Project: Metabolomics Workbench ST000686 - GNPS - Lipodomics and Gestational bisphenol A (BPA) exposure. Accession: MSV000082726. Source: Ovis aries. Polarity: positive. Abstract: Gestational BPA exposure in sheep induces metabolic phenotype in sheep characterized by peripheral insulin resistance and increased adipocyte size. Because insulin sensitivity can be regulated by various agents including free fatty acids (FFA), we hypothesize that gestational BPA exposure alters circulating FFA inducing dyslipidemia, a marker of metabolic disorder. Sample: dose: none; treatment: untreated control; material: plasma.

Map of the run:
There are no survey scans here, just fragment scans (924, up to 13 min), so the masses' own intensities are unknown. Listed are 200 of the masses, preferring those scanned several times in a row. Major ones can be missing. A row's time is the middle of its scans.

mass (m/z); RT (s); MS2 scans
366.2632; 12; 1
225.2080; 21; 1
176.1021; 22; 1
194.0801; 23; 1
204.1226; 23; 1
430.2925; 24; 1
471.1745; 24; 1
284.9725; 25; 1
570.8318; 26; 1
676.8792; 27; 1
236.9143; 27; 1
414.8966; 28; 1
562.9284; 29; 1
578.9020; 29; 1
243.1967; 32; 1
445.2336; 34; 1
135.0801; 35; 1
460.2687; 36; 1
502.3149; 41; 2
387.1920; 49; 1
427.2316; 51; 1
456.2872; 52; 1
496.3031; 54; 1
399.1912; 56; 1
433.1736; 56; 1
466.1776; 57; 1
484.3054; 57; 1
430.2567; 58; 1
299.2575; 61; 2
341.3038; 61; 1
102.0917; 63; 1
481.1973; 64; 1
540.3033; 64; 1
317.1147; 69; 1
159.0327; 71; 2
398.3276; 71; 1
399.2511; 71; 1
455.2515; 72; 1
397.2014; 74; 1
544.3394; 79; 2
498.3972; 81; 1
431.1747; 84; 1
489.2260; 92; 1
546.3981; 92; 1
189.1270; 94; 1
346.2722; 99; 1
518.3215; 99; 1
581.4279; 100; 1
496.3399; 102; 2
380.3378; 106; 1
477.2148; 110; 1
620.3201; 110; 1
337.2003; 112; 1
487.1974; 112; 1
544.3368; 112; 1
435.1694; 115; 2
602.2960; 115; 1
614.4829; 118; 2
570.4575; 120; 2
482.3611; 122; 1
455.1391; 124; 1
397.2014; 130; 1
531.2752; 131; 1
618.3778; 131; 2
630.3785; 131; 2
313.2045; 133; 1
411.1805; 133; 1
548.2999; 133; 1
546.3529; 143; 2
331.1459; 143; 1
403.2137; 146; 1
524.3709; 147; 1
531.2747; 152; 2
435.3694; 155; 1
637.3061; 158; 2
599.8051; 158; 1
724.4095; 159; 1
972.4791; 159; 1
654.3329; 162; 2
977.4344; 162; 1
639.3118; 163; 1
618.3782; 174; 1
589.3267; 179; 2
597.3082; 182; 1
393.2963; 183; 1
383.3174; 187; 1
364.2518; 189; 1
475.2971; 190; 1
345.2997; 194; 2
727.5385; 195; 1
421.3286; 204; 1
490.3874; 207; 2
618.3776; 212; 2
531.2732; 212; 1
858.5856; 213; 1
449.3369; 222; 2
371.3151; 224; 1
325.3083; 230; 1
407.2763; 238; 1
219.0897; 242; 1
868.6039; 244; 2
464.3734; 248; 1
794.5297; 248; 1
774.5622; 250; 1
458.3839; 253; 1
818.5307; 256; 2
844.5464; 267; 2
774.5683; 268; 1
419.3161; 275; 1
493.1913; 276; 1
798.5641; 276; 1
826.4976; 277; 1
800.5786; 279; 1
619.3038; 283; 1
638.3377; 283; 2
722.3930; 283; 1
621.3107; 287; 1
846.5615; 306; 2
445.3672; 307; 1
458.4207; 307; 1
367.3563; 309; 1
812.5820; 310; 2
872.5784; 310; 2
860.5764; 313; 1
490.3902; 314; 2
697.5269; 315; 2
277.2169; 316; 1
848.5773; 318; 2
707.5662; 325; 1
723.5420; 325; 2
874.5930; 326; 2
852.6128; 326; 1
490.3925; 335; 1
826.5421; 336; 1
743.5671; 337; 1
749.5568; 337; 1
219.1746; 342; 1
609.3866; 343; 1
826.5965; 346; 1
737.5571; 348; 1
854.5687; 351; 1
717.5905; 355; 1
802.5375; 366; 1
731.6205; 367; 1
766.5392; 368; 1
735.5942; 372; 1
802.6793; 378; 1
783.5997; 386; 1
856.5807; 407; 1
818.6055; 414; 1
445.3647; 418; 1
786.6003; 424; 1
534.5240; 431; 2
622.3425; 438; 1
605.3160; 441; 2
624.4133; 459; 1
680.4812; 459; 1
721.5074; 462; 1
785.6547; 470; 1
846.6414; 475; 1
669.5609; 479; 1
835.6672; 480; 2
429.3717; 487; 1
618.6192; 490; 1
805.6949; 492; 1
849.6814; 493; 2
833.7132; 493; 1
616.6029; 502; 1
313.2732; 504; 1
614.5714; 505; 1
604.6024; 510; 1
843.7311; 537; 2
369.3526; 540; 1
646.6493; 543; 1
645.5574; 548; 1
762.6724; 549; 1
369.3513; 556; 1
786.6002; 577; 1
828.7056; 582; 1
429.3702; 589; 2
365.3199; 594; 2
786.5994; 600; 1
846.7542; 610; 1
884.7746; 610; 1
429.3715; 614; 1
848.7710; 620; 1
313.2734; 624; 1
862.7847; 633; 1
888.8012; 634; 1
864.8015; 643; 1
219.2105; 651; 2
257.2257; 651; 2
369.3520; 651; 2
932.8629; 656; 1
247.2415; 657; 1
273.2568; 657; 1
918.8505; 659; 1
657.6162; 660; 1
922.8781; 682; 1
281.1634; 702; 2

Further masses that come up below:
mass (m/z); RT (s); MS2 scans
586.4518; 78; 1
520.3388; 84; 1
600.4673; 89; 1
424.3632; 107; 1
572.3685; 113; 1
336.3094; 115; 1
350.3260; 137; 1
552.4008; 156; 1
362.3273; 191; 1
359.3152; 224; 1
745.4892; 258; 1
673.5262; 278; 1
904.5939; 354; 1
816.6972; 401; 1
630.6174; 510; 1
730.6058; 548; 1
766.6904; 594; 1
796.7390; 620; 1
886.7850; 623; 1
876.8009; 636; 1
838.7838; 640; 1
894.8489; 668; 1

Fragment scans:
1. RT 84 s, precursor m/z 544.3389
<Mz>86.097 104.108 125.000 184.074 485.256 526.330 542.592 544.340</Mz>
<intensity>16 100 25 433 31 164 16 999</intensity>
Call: lysophosphatidylcholine; LPC 20:4; C28H50NO7P; [M+H]+.
Fragment ions:
- 104.108 = C5H14NO+
- 125.000 = C2H6O4P+
- 184.074 = C5H15NO4P+
- 526.330 = C28H49NO6P+ (loss of H2O)
- 544.340 = precursor

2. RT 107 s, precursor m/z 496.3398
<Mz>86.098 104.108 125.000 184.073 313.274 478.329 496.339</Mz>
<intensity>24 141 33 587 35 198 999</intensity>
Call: Fragments are those of a lysophosphatidylcholine. Mass fits LPC 16:0, C24H50NO7P, as [M+H]+.
Fragment ions:
- 125.000 = C2H6O4P+
- 184.073 = C5H15NO4P+
- 313.274 = C19H37O3+
- 478.329 = C24H49NO6P+ (loss of H2O)
- 496.339 = precursor

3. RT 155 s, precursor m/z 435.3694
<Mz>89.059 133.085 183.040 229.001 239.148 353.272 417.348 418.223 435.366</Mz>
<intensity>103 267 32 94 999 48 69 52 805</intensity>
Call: Tentatively CCCCCCCCCCCCCCOCCOCCOCCOCCOCCO or a related isomer (C24H50O6, [M+H]+). This scan alone may not settle the call.
Fragment ions:
- 239.148 = C10H23O6+
- 435.366 = precursor

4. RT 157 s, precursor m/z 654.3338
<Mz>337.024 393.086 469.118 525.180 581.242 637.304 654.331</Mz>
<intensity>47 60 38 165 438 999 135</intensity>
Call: [M+NH4]+ of C33H50O8P2; best candidate, uncertain: CC(C)(C)c1ccc(OP2(=O)OCC3(CO2)COP(=O)(Oc2ccc(C(C)(C)C)cc2C(C)(C)C)OC3)c(C(C)(C)C)c1.
Fragment ions:
- 393.086 = C15H23O8P2+
- 525.180 = C25H35O8P2+
- 581.242 = C29H43O8P2+ (loss of C4H11N)
- 637.304 = C33H51O8P2+ (loss of NH3)
- 654.331 = precursor
Structure candidates for C33H50O8P2 [M+NH4]+, most likely first:
- CC(C)(C)c1ccc(OP2(=O)OCC3(CO2)COP(=O)(Oc2ccc(C(C)(C)C)cc2C(C)(C)C)OC3)c(C(C)(C)C)c1, p=63%
- not listed, p=37%

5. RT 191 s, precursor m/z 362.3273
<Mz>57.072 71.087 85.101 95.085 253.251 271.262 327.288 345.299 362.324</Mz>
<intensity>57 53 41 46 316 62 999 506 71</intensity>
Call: Likely the lipid MG 17:0 (C20H40O4, [M+NH4]+).
Fragment ions:
- 85.101 = C6H13+
- 95.085 = C7H11+
- 253.251 = C17H33O+
- 271.262 = C17H35O2+ (loss of C3H9NO2)
- 327.288 = C20H39O3+ (loss of H2O + NH3)
- 345.299 = C20H41O4+ (loss of NH3)
- 362.324 = precursor

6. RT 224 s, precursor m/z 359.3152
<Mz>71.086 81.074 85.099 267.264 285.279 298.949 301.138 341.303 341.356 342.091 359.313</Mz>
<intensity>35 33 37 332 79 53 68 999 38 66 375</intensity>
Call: Likely the lipid MG 18:0 (C21H42O4, [M+H]+). This scan alone may not settle the call.
Fragment ions:
- 285.279 = C18H37O2+ (loss of C3H6O2)
- 341.303 = C21H41O3+ (loss of H2O)
- 359.313 = precursor

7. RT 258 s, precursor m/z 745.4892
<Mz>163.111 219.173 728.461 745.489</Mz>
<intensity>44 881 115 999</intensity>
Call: [M+NH4]+ of C44H61N3O6; best candidate, uncertain: CC(C)(C)c1cc(Cn2c(=O)n(Cc3cc(C(C)(C)C)c(O)c(C(C)(C)C)c3)c(=O)n(Cc3cc(C(C)(C)C)c(O)c(C(C)(C)C)c3)c2=O)ccc1O.
Fragment ions:
- 163.111 = C11H15O+
- 219.173 = C15H23O+
- 728.461 = C44H62N3O6+ (loss of NH3)
- 745.489 = precursor
Structure candidates for C44H61N3O6 [M+NH4]+, most likely first:
- CC(C)(C)c1cc(Cn2c(=O)n(Cc3cc(C(C)(C)C)c(O)c(C(C)(C)C)c3)c(=O)n(Cc3cc(C(C)(C)C)c(O)c(C(C)(C)C)c3)c2=O)ccc1O, p=67%
- not listed, p=33%

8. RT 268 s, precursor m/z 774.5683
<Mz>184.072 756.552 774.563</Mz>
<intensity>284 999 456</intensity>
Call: Likely the lipid PC 34:2;O (C42H80NO9P, [M+H]+).
Fragment ions:
- 184.072 = C5H15NO4P+
- 756.552 = C42H79NO8P+ (loss of H2O)
- 774.563 = precursor

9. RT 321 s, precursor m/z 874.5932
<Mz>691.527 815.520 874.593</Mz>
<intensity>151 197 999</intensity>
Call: Likely the lipid PC 40:5;O (C48H86NO9P, [M+Na]+).
Fragment ions:
- 815.520 = C45H77NaO9P+ (loss of C3H9N)
- 874.593 = precursor

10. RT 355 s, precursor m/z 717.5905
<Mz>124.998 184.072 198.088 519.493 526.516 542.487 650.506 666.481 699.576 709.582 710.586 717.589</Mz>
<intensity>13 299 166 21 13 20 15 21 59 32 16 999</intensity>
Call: Fragments are those of a sphingomyelin. Mass fits SM 35:1;O2, C40H81N2O6P, as [M+H]+. Only the total of carbons and double bonds is known.
Fragment ions:
- 124.998 = C4HN2O3+
- 184.072 = C5H15NO4P+
- 198.088 = C6H17NO4P+
- 519.493 = C38H63+
- 526.516 = C33H68NO3+
- 699.576 = C40H80N2O5P+ (loss of H2O)
- 717.589 = precursor

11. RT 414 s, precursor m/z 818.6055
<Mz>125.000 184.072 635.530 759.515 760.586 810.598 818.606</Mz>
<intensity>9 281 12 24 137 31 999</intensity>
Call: [M+H]+ of PC O-40:7, C48H84NO7P (rule-based lipid annotation).
Fragment ions:
- 184.072 = C5H15NO4P+
- 818.606 = precursor

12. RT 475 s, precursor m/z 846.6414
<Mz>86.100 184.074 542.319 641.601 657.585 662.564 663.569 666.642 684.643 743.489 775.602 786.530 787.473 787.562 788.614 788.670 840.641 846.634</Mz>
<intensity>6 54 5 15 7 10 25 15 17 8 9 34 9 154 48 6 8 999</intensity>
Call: Likely the lipid PC O-40:4 (C48H90NO7P, [M+Na]+). This scan alone may not settle the call.
Fragment ions:
- 666.642 = C42H84NO4+
- 787.562 = C45H81NaO7P+ (loss of C3H9N)
- 846.634 = precursor

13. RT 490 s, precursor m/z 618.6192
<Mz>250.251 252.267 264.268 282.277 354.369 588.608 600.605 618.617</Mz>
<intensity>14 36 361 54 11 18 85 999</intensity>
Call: Cer 18:1;O2/23:0, C41H81NO3, [M+H-H2O]+; ceramide by its class-specific fragments.
Fragment ions:
- 252.267 = C17H34N+
- 264.268 = C18H34N+
- 282.277 = C18H36NO+
- 588.608 = C40H78NO+ (loss of CH2O)
- 600.605 = C41H78NO+ (loss of H2O)
- 618.617 = precursor

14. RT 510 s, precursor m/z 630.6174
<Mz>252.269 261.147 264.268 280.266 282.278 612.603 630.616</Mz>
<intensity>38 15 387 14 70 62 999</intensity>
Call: Level 3: Cer 18:1;O2/24:1 | C42H81NO3 | [M+H-H2O]+.
Fragment ions:
- 252.269 = C17H34N+
- 264.268 = C18H34N+
- 282.278 = C18H36NO+
- 612.603 = C42H78NO+ (loss of H2O)
- 630.616 = precursor

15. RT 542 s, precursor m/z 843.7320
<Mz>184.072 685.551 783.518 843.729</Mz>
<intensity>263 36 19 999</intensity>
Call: Level 3: SM 44:1;O2 | C49H99N2O6P | [M+H]+.
Fragment ions:
- 184.072 = C5H15NO4P+
- 685.551 = C40H78O6P+
- 843.729 = precursor

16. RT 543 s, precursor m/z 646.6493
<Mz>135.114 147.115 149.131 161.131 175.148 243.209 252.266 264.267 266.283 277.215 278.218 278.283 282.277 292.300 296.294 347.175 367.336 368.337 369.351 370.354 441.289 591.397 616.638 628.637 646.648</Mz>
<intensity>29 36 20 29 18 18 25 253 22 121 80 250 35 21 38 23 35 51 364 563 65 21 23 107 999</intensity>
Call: Level 3: Cer 43:1;O2 | C43H85NO3 | [M+H-H2O]+. Only the total of carbons and double bonds is known.
Fragment ions:
- 264.267 = C18H34N+
- 277.215 = C18H29O2+
- 278.283 = C19H36N+
- 282.277 = C18H36NO+
- 296.294 = C19H38NO+
- 616.638 = C42H82NO+ (loss of CH2O)
- 628.637 = C43H82NO+ (loss of H2O)
- 646.648 = precursor

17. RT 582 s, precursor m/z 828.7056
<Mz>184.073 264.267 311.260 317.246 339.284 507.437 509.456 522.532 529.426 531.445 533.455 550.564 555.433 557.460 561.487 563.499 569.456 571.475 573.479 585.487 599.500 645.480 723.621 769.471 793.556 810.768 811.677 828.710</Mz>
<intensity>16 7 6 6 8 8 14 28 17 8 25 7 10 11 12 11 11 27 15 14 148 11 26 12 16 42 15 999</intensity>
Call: [M+NH4]+ of TG 49:5, C52H90O6 (rule-based lipid annotation).
Fragment ions:
- 264.267 = C18H34N+
- 317.246 = C21H33O2+
- 507.437 = C32H59O4+
- 509.456 = C32H61O4+
- 529.426 = C34H57O4+
- 533.455 = C34H61O4+
- 561.487 = C36H65O4+
- 563.499 = C36H67O4+
- 569.456 = C37H61O4+
- 571.475 = C37H63O4+
- 585.487 = C38H65O4+
- 599.500 = C39H67O4+
- 811.677 = C52H91O6+ (loss of NH3)
- 828.710 = precursor

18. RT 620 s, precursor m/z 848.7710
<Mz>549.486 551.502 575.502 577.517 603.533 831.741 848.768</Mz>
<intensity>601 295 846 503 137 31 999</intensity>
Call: triacylglycerol; TG 50:2; C53H98O6; [M+NH4]+.
Fragment ions:
- 549.486 = C35H65O4+
- 551.502 = C35H67O4+
- 575.502 = C37H67O4+
- 577.517 = C37H69O4+
- 603.533 = C39H71O4+
- 848.768 = precursor

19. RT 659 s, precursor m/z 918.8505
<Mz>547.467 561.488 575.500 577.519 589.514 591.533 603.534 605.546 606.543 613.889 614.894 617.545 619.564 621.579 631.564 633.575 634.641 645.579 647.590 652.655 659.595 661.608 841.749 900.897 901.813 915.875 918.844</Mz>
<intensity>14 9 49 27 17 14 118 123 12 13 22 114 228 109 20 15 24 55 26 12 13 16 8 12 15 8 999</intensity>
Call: Level 3: TG 55:2 | C58H108O6 | [M+NH4]+.
Fragment ions:
- 547.467 = C35H63O4+
- 575.500 = C37H67O4+
- 577.519 = C37H69O4+
- 589.514 = C38H69O4+
- 591.533 = C38H71O4+
- 603.534 = C39H71O4+
- 605.546 = C39H73O4+
- 606.543 = C38H72NO4+
- 619.564 = C40H75O4+
- 621.579 = C40H77O4+
- 631.564 = C41H75O4+
- 645.579 = C42H77O4+
- 652.655 = C42H86NO3+
- 659.595 = C43H79O4+
- 661.608 = C43H81O4+
- 918.844 = precursor

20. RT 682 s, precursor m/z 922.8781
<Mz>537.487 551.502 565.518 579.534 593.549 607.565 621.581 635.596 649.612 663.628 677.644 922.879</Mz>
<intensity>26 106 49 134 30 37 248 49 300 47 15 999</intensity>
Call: Level 3: TG 55:0 | C58H112O6 | [M+NH4]+.
Fragment ions:
- 537.487 = C34H65O4+
- 551.502 = C35H67O4+
- 565.518 = C36H69O4+
- 579.534 = C37H71O4+
- 593.549 = C38H73O4+
- 607.565 = C39H75O4+
- 621.581 = C40H77O4+
- 635.596 = C41H79O4+
- 649.612 = C42H81O4+
- 663.628 = C43H83O4+
- 677.644 = C44H85O4+
- 922.879 = precursor

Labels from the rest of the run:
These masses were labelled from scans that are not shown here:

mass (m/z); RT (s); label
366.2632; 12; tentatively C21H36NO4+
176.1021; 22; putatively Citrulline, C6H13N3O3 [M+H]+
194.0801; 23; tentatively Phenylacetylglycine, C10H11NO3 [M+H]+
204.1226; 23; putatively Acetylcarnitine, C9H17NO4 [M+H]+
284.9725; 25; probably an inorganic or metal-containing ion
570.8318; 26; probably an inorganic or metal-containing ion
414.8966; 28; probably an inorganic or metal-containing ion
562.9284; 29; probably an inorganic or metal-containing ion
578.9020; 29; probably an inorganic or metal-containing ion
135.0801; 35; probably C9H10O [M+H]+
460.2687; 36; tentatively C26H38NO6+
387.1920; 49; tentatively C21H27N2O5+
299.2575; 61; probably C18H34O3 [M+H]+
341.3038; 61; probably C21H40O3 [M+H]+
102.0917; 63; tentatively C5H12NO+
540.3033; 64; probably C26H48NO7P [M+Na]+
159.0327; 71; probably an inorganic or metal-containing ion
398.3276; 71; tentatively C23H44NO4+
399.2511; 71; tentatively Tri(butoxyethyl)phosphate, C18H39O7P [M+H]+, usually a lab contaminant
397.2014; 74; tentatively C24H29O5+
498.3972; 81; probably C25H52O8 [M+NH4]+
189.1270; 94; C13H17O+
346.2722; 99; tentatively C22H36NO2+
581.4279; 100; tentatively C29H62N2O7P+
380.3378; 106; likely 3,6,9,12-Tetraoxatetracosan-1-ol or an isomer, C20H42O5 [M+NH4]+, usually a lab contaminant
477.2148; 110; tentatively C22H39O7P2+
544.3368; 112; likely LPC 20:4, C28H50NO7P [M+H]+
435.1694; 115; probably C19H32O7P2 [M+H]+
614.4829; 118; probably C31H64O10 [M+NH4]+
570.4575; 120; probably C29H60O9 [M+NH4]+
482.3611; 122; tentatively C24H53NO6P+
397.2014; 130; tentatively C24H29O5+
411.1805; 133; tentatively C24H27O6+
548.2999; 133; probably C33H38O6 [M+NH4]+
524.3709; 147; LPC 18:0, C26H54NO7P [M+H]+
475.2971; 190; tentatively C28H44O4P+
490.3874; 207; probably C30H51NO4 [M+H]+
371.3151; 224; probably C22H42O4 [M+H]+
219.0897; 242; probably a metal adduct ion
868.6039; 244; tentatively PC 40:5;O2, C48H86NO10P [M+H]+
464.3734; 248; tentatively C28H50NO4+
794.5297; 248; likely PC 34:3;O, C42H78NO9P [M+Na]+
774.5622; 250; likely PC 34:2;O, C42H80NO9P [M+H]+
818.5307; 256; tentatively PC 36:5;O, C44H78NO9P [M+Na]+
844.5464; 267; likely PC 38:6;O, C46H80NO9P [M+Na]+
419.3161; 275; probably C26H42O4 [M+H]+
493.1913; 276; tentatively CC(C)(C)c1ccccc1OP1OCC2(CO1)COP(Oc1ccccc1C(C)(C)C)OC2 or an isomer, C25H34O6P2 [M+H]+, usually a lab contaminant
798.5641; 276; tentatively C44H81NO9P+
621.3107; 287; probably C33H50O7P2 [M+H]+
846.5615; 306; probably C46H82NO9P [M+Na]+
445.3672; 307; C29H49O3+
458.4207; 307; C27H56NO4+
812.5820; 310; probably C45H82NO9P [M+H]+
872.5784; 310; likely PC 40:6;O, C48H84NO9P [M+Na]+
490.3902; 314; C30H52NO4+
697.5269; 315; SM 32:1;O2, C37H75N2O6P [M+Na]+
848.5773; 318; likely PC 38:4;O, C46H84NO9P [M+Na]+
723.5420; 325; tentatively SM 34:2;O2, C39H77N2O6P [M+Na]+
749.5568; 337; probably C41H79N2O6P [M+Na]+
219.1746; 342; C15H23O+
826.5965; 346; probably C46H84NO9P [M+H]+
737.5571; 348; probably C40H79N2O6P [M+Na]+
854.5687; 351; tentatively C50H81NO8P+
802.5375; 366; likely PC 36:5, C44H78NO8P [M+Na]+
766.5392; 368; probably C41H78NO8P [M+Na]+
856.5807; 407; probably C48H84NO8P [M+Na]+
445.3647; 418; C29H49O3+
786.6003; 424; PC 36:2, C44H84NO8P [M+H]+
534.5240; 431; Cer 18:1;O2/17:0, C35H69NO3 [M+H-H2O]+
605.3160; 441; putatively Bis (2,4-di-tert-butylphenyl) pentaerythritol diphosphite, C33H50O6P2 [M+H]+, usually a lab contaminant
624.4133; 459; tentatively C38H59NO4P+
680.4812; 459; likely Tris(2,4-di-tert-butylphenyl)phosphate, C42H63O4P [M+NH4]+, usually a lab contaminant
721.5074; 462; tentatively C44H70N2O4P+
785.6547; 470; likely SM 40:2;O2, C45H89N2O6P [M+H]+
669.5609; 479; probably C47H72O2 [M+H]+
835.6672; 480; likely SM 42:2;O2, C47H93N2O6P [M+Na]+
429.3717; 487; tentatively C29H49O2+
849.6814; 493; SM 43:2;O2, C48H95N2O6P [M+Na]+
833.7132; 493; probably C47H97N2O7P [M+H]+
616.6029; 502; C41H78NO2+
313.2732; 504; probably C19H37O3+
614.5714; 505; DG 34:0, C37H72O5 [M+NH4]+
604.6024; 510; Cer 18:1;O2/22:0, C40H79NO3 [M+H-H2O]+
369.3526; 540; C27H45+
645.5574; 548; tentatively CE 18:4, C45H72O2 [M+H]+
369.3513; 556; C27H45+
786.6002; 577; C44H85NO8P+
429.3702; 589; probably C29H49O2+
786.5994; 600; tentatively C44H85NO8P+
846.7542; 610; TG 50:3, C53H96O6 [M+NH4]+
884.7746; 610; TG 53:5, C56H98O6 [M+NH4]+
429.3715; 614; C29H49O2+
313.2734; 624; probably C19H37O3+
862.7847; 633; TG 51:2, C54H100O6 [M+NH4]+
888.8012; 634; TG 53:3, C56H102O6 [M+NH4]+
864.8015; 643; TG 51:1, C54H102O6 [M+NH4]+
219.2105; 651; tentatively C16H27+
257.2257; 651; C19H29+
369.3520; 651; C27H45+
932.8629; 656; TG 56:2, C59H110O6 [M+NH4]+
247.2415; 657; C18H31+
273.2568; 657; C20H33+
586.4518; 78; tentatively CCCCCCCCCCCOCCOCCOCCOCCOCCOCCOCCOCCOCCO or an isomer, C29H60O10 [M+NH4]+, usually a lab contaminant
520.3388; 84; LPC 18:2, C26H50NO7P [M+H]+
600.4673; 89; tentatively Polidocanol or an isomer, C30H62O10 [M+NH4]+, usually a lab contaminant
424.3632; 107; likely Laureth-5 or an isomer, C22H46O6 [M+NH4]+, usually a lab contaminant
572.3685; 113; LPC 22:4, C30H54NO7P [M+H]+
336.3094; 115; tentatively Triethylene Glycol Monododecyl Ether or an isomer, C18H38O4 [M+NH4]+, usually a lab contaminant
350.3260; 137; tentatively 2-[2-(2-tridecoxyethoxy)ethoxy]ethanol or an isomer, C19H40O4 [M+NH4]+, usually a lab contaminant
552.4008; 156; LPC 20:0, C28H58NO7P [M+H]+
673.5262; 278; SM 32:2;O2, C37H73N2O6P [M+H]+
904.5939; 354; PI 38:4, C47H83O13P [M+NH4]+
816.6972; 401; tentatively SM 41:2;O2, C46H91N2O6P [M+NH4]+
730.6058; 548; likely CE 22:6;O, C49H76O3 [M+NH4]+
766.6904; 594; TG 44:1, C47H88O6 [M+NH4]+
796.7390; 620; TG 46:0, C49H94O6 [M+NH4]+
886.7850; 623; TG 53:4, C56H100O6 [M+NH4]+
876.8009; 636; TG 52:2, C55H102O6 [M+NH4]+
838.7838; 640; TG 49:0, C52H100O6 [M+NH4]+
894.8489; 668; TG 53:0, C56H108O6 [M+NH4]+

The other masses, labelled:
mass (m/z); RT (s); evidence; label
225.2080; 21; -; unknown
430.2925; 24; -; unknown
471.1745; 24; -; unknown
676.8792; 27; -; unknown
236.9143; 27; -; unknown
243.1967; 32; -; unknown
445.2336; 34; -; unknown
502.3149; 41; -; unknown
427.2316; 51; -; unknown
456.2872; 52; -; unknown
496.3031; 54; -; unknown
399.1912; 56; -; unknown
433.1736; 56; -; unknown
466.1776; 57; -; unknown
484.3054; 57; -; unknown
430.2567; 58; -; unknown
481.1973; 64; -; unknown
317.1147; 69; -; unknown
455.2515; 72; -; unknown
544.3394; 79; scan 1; LPC 20:4, C28H50NO7P [M+H]+
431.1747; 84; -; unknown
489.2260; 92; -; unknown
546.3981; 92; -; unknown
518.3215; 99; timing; probably [M+Na]+ of the molecule that gives 496.3399 (LPC 16:0)
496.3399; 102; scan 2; LPC 16:0, C24H50NO7P [M+H]+
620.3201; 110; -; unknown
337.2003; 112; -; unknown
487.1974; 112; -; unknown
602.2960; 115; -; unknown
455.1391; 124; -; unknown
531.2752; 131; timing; probably [M+H]+ of the molecule that gives 548.2999 (C33H38O6)
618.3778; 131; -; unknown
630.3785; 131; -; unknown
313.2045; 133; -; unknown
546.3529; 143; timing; probably [M+Na]+ of the molecule that gives 524.3709 (LPC 18:0)
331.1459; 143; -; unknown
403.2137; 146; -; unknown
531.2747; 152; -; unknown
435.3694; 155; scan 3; tentatively CCCCCCCCCCCCCCOCCOCCOCCOCCOCCO or an isomer, C24H50O6 [M+H]+, usually a lab contaminant
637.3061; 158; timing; probably [M+H]+ of the molecule that gives 654.3329 (C33H50O8P2), usually a lab contaminant
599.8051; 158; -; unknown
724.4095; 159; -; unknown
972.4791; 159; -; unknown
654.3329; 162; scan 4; tentatively CC(C)(C)c1ccc(OP2(=O)OCC3(CO2)COP(=O)(Oc2ccc(C(C)(C)C)cc2C(C)(C)C)OC3)c(C(C)(C)C)c1, C33H50O8P2 [M+NH4]+, usually a lab contaminant
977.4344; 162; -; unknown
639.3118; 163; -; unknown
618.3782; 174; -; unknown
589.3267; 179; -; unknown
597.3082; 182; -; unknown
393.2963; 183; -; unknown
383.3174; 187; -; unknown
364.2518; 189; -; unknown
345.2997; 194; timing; probably [M+H]+ of the molecule that gives 362.3273 (likely MG 17:0)
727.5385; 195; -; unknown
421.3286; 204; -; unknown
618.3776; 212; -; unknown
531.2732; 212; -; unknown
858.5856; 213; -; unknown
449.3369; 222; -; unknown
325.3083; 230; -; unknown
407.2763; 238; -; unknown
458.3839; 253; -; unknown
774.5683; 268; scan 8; likely PC 34:2;O, C42H80NO9P [M+H]+
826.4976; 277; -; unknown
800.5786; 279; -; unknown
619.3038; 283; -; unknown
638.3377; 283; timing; probably [M+NH4]+ of the molecule that gives 621.3107 (C33H50O7P2)
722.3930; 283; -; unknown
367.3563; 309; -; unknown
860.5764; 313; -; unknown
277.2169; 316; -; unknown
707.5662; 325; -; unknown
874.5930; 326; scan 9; likely PC 40:5;O, C48H86NO9P [M+Na]+
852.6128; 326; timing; probably [M+H]+ of the molecule that gives 874.5930 (likely PC 40:5;O)
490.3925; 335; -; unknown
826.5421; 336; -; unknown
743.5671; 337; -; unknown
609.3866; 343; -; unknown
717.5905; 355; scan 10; SM 35:1;O2, C40H81N2O6P [M+H]+
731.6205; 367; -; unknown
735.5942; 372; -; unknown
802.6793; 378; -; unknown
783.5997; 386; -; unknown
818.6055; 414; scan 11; PC O-40:7, C48H84NO7P [M+H]+
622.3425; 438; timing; probably [M+NH4]+ of the molecule that gives 605.3160 (C33H50O6P2), usually a lab contaminant
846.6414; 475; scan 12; likely PC O-40:4, C48H90NO7P [M+Na]+
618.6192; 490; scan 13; Cer 18:1;O2/23:0, C41H81NO3 [M+H-H2O]+
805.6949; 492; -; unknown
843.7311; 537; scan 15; SM 44:1;O2, C49H99N2O6P [M+H]+
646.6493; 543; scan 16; Cer 43:1;O2, C43H85NO3 [M+H-H2O]+
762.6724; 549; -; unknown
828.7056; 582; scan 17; TG 49:5, C52H90O6 [M+NH4]+
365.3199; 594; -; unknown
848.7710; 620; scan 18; TG 50:2, C53H98O6 [M+NH4]+
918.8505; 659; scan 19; TG 55:2, C58H108O6 [M+NH4]+
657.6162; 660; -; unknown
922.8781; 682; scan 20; TG 55:0, C58H112O6 [M+NH4]+
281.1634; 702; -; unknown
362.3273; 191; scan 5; likely MG 17:0, C20H40O4 [M+NH4]+
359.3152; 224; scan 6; likely MG 18:0, C21H42O4 [M+H]+
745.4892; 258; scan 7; tentatively CC(C)(C)c1cc(Cn2c(=O)n(Cc3cc(C(C)(C)C)c(O)c(C(C)(C)C)c3)c(=O)n(Cc3cc(C(C)(C)C)c(O)c(C(C)(C)C)c3)c2=O)ccc1O, C44H61N3O6 [M+NH4]+, usually a lab contaminant
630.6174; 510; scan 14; Cer 18:1;O2/24:1, C42H81NO3 [M+H-H2O]+

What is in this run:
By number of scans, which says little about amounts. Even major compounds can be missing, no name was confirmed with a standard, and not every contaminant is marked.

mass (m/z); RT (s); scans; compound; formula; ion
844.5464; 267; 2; likely PC 38:6;O; C46H80NO9P; [M+Na]+
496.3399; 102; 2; LPC 16:0; C24H50NO7P; [M+H]+
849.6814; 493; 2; SM 43:2;O2; C48H95N2O6P; [M+Na]+
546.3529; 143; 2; LPC 18:0; C26H54NO7P; probably [M+Na]+
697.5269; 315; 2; SM 32:1;O2; C37H75N2O6P; [M+Na]+
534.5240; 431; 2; Cer 18:1;O2/17:0; C35H69NO3; [M+H-H2O]+
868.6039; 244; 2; tentatively PC 40:5;O2; C48H86NO10P; [M+H]+
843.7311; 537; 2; SM 44:1;O2; C49H99N2O6P; [M+H]+
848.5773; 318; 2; likely PC 38:4;O; C46H84NO9P; [M+Na]+
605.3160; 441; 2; putatively Bis (2,4-di-tert-butylphenyl) pentaerythritol diphosphite, usually a lab contaminant; C33H50O6P2; [M+H]+
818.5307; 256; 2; tentatively PC 36:5;O; C44H78NO9P; [M+Na]+
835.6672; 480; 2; likely SM 42:2;O2; C47H93N2O6P; [M+Na]+
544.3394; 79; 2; LPC 20:4; C28H50NO7P; [M+H]+
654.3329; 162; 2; tentatively CC(C)(C)c1ccc(OP2(=O)OCC3(CO2)COP(=O)(Oc2ccc(C(C)(C)C)cc2C(C)(C)C)OC3)c(C(C)(C)C)c1, usually a lab contaminant; C33H50O8P2; [M+NH4]+
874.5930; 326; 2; likely PC 40:5;O; C48H86NO9P; [M+Na]+
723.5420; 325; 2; tentatively SM 34:2;O2; C39H77N2O6P; [M+Na]+
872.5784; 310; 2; likely PC 40:6;O; C48H84NO9P; [M+Na]+
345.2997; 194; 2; likely MG 17:0; C20H40O4; probably [M+H]+
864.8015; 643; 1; TG 51:1; C54H102O6; [M+NH4]+
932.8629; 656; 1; TG 56:2; C59H110O6; [M+NH4]+
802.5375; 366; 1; likely PC 36:5; C44H78NO8P; [M+Na]+
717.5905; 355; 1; SM 35:1;O2; C40H81N2O6P; [M+H]+
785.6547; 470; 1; likely SM 40:2;O2; C45H89N2O6P; [M+H]+
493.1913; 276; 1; tentatively CC(C)(C)c1ccccc1OP1OCC2(CO1)COP(Oc1ccccc1C(C)(C)C)OC2 or an isomer, usually a lab contaminant; C25H34O6P2; [M+H]+
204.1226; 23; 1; putatively Acetylcarnitine; C9H17NO4; [M+H]+
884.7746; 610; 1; TG 53:5; C56H98O6; [M+NH4]+
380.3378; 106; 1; likely 3,6,9,12-Tetraoxatetracosan-1-ol or an isomer, usually a lab contaminant; C20H42O5; [M+NH4]+
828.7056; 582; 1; TG 49:5; C52H90O6; [M+NH4]+
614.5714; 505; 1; DG 34:0; C37H72O5; [M+NH4]+
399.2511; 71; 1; tentatively Tri(butoxyethyl)phosphate, usually a lab contaminant; C18H39O7P; [M+H]+
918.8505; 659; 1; TG 55:2; C58H108O6; [M+NH4]+
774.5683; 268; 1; likely PC 34:2;O; C42H80NO9P; [M+H]+
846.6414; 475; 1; likely PC O-40:4; C48H90NO7P; [M+Na]+
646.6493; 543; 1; Cer 43:1;O2; C43H85NO3; [M+H-H2O]+
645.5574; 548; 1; tentatively CE 18:4; C45H72O2; [M+H]+
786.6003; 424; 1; PC 36:2; C44H84NO8P; [M+H]+
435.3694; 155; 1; tentatively CCCCCCCCCCCCCCOCCOCCOCCOCCOCCO or an isomer, usually a lab contaminant; C24H50O6; [M+H]+
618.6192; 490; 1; Cer 18:1;O2/23:0; C41H81NO3; [M+H-H2O]+
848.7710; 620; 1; TG 50:2; C53H98O6; [M+NH4]+
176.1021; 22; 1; putatively Citrulline; C6H13N3O3; [M+H]+
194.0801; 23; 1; tentatively Phenylacetylglycine; C10H11NO3; [M+H]+
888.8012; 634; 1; TG 53:3; C56H102O6; [M+NH4]+
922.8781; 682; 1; TG 55:0; C58H112O6; [M+NH4]+
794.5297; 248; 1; likely PC 34:3;O; C42H78NO9P; [M+Na]+
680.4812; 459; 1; likely Tris(2,4-di-tert-butylphenyl)phosphate, usually a lab contaminant; C42H63O4P; [M+NH4]+
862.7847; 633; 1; TG 51:2; C54H100O6; [M+NH4]+
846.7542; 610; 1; TG 50:3; C53H96O6; [M+NH4]+
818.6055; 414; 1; PC O-40:7; C48H84NO7P; [M+H]+
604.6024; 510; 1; Cer 18:1;O2/22:0; C40H79NO3; [M+H-H2O]+
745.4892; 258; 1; tentatively CC(C)(C)c1cc(Cn2c(=O)n(Cc3cc(C(C)(C)C)c(O)c(C(C)(C)C)c3)c(=O)n(Cc3cc(C(C)(C)C)c(O)c(C(C)(C)C)c3)c2=O)ccc1O, usually a lab contaminant; C44H61N3O6; [M+NH4]+
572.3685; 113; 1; LPC 22:4; C30H54NO7P; [M+H]+
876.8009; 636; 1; TG 52:2; C55H102O6; [M+NH4]+
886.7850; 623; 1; TG 53:4; C56H100O6; [M+NH4]+
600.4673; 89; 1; tentatively Polidocanol or an isomer, usually a lab contaminant; C30H62O10; [M+NH4]+
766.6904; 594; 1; TG 44:1; C47H88O6; [M+NH4]+
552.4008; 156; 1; LPC 20:0; C28H58NO7P; [M+H]+
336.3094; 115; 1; tentatively Triethylene Glycol Monododecyl Ether or an isomer, usually a lab contaminant; C18H38O4; [M+NH4]+
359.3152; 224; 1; likely MG 18:0; C21H42O4; [M+H]+
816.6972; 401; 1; tentatively SM 41:2;O2; C46H91N2O6P; [M+NH4]+
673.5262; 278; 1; SM 32:2;O2; C37H73N2O6P; [M+H]+
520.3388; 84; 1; LPC 18:2; C26H50NO7P; [M+H]+
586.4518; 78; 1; tentatively CCCCCCCCCCCOCCOCCOCCOCCOCCOCCOCCOCCOCCO or an isomer, usually a lab contaminant; C29H60O10; [M+NH4]+
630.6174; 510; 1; Cer 18:1;O2/24:1; C42H81NO3; [M+H-H2O]+
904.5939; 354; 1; PI 38:4; C47H83O13P; [M+NH4]+
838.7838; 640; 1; TG 49:0; C52H100O6; [M+NH4]+
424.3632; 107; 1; likely Laureth-5 or an isomer, usually a lab contaminant; C22H46O6; [M+NH4]+
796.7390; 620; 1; TG 46:0; C49H94O6; [M+NH4]+
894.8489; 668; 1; TG 53:0; C56H108O6; [M+NH4]+
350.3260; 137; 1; tentatively 2-[2-(2-tridecoxyethoxy)ethoxy]ethanol or an isomer, usually a lab contaminant; C19H40O4; [M+NH4]+
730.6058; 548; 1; likely CE 22:6;O; C49H76O3; [M+NH4]+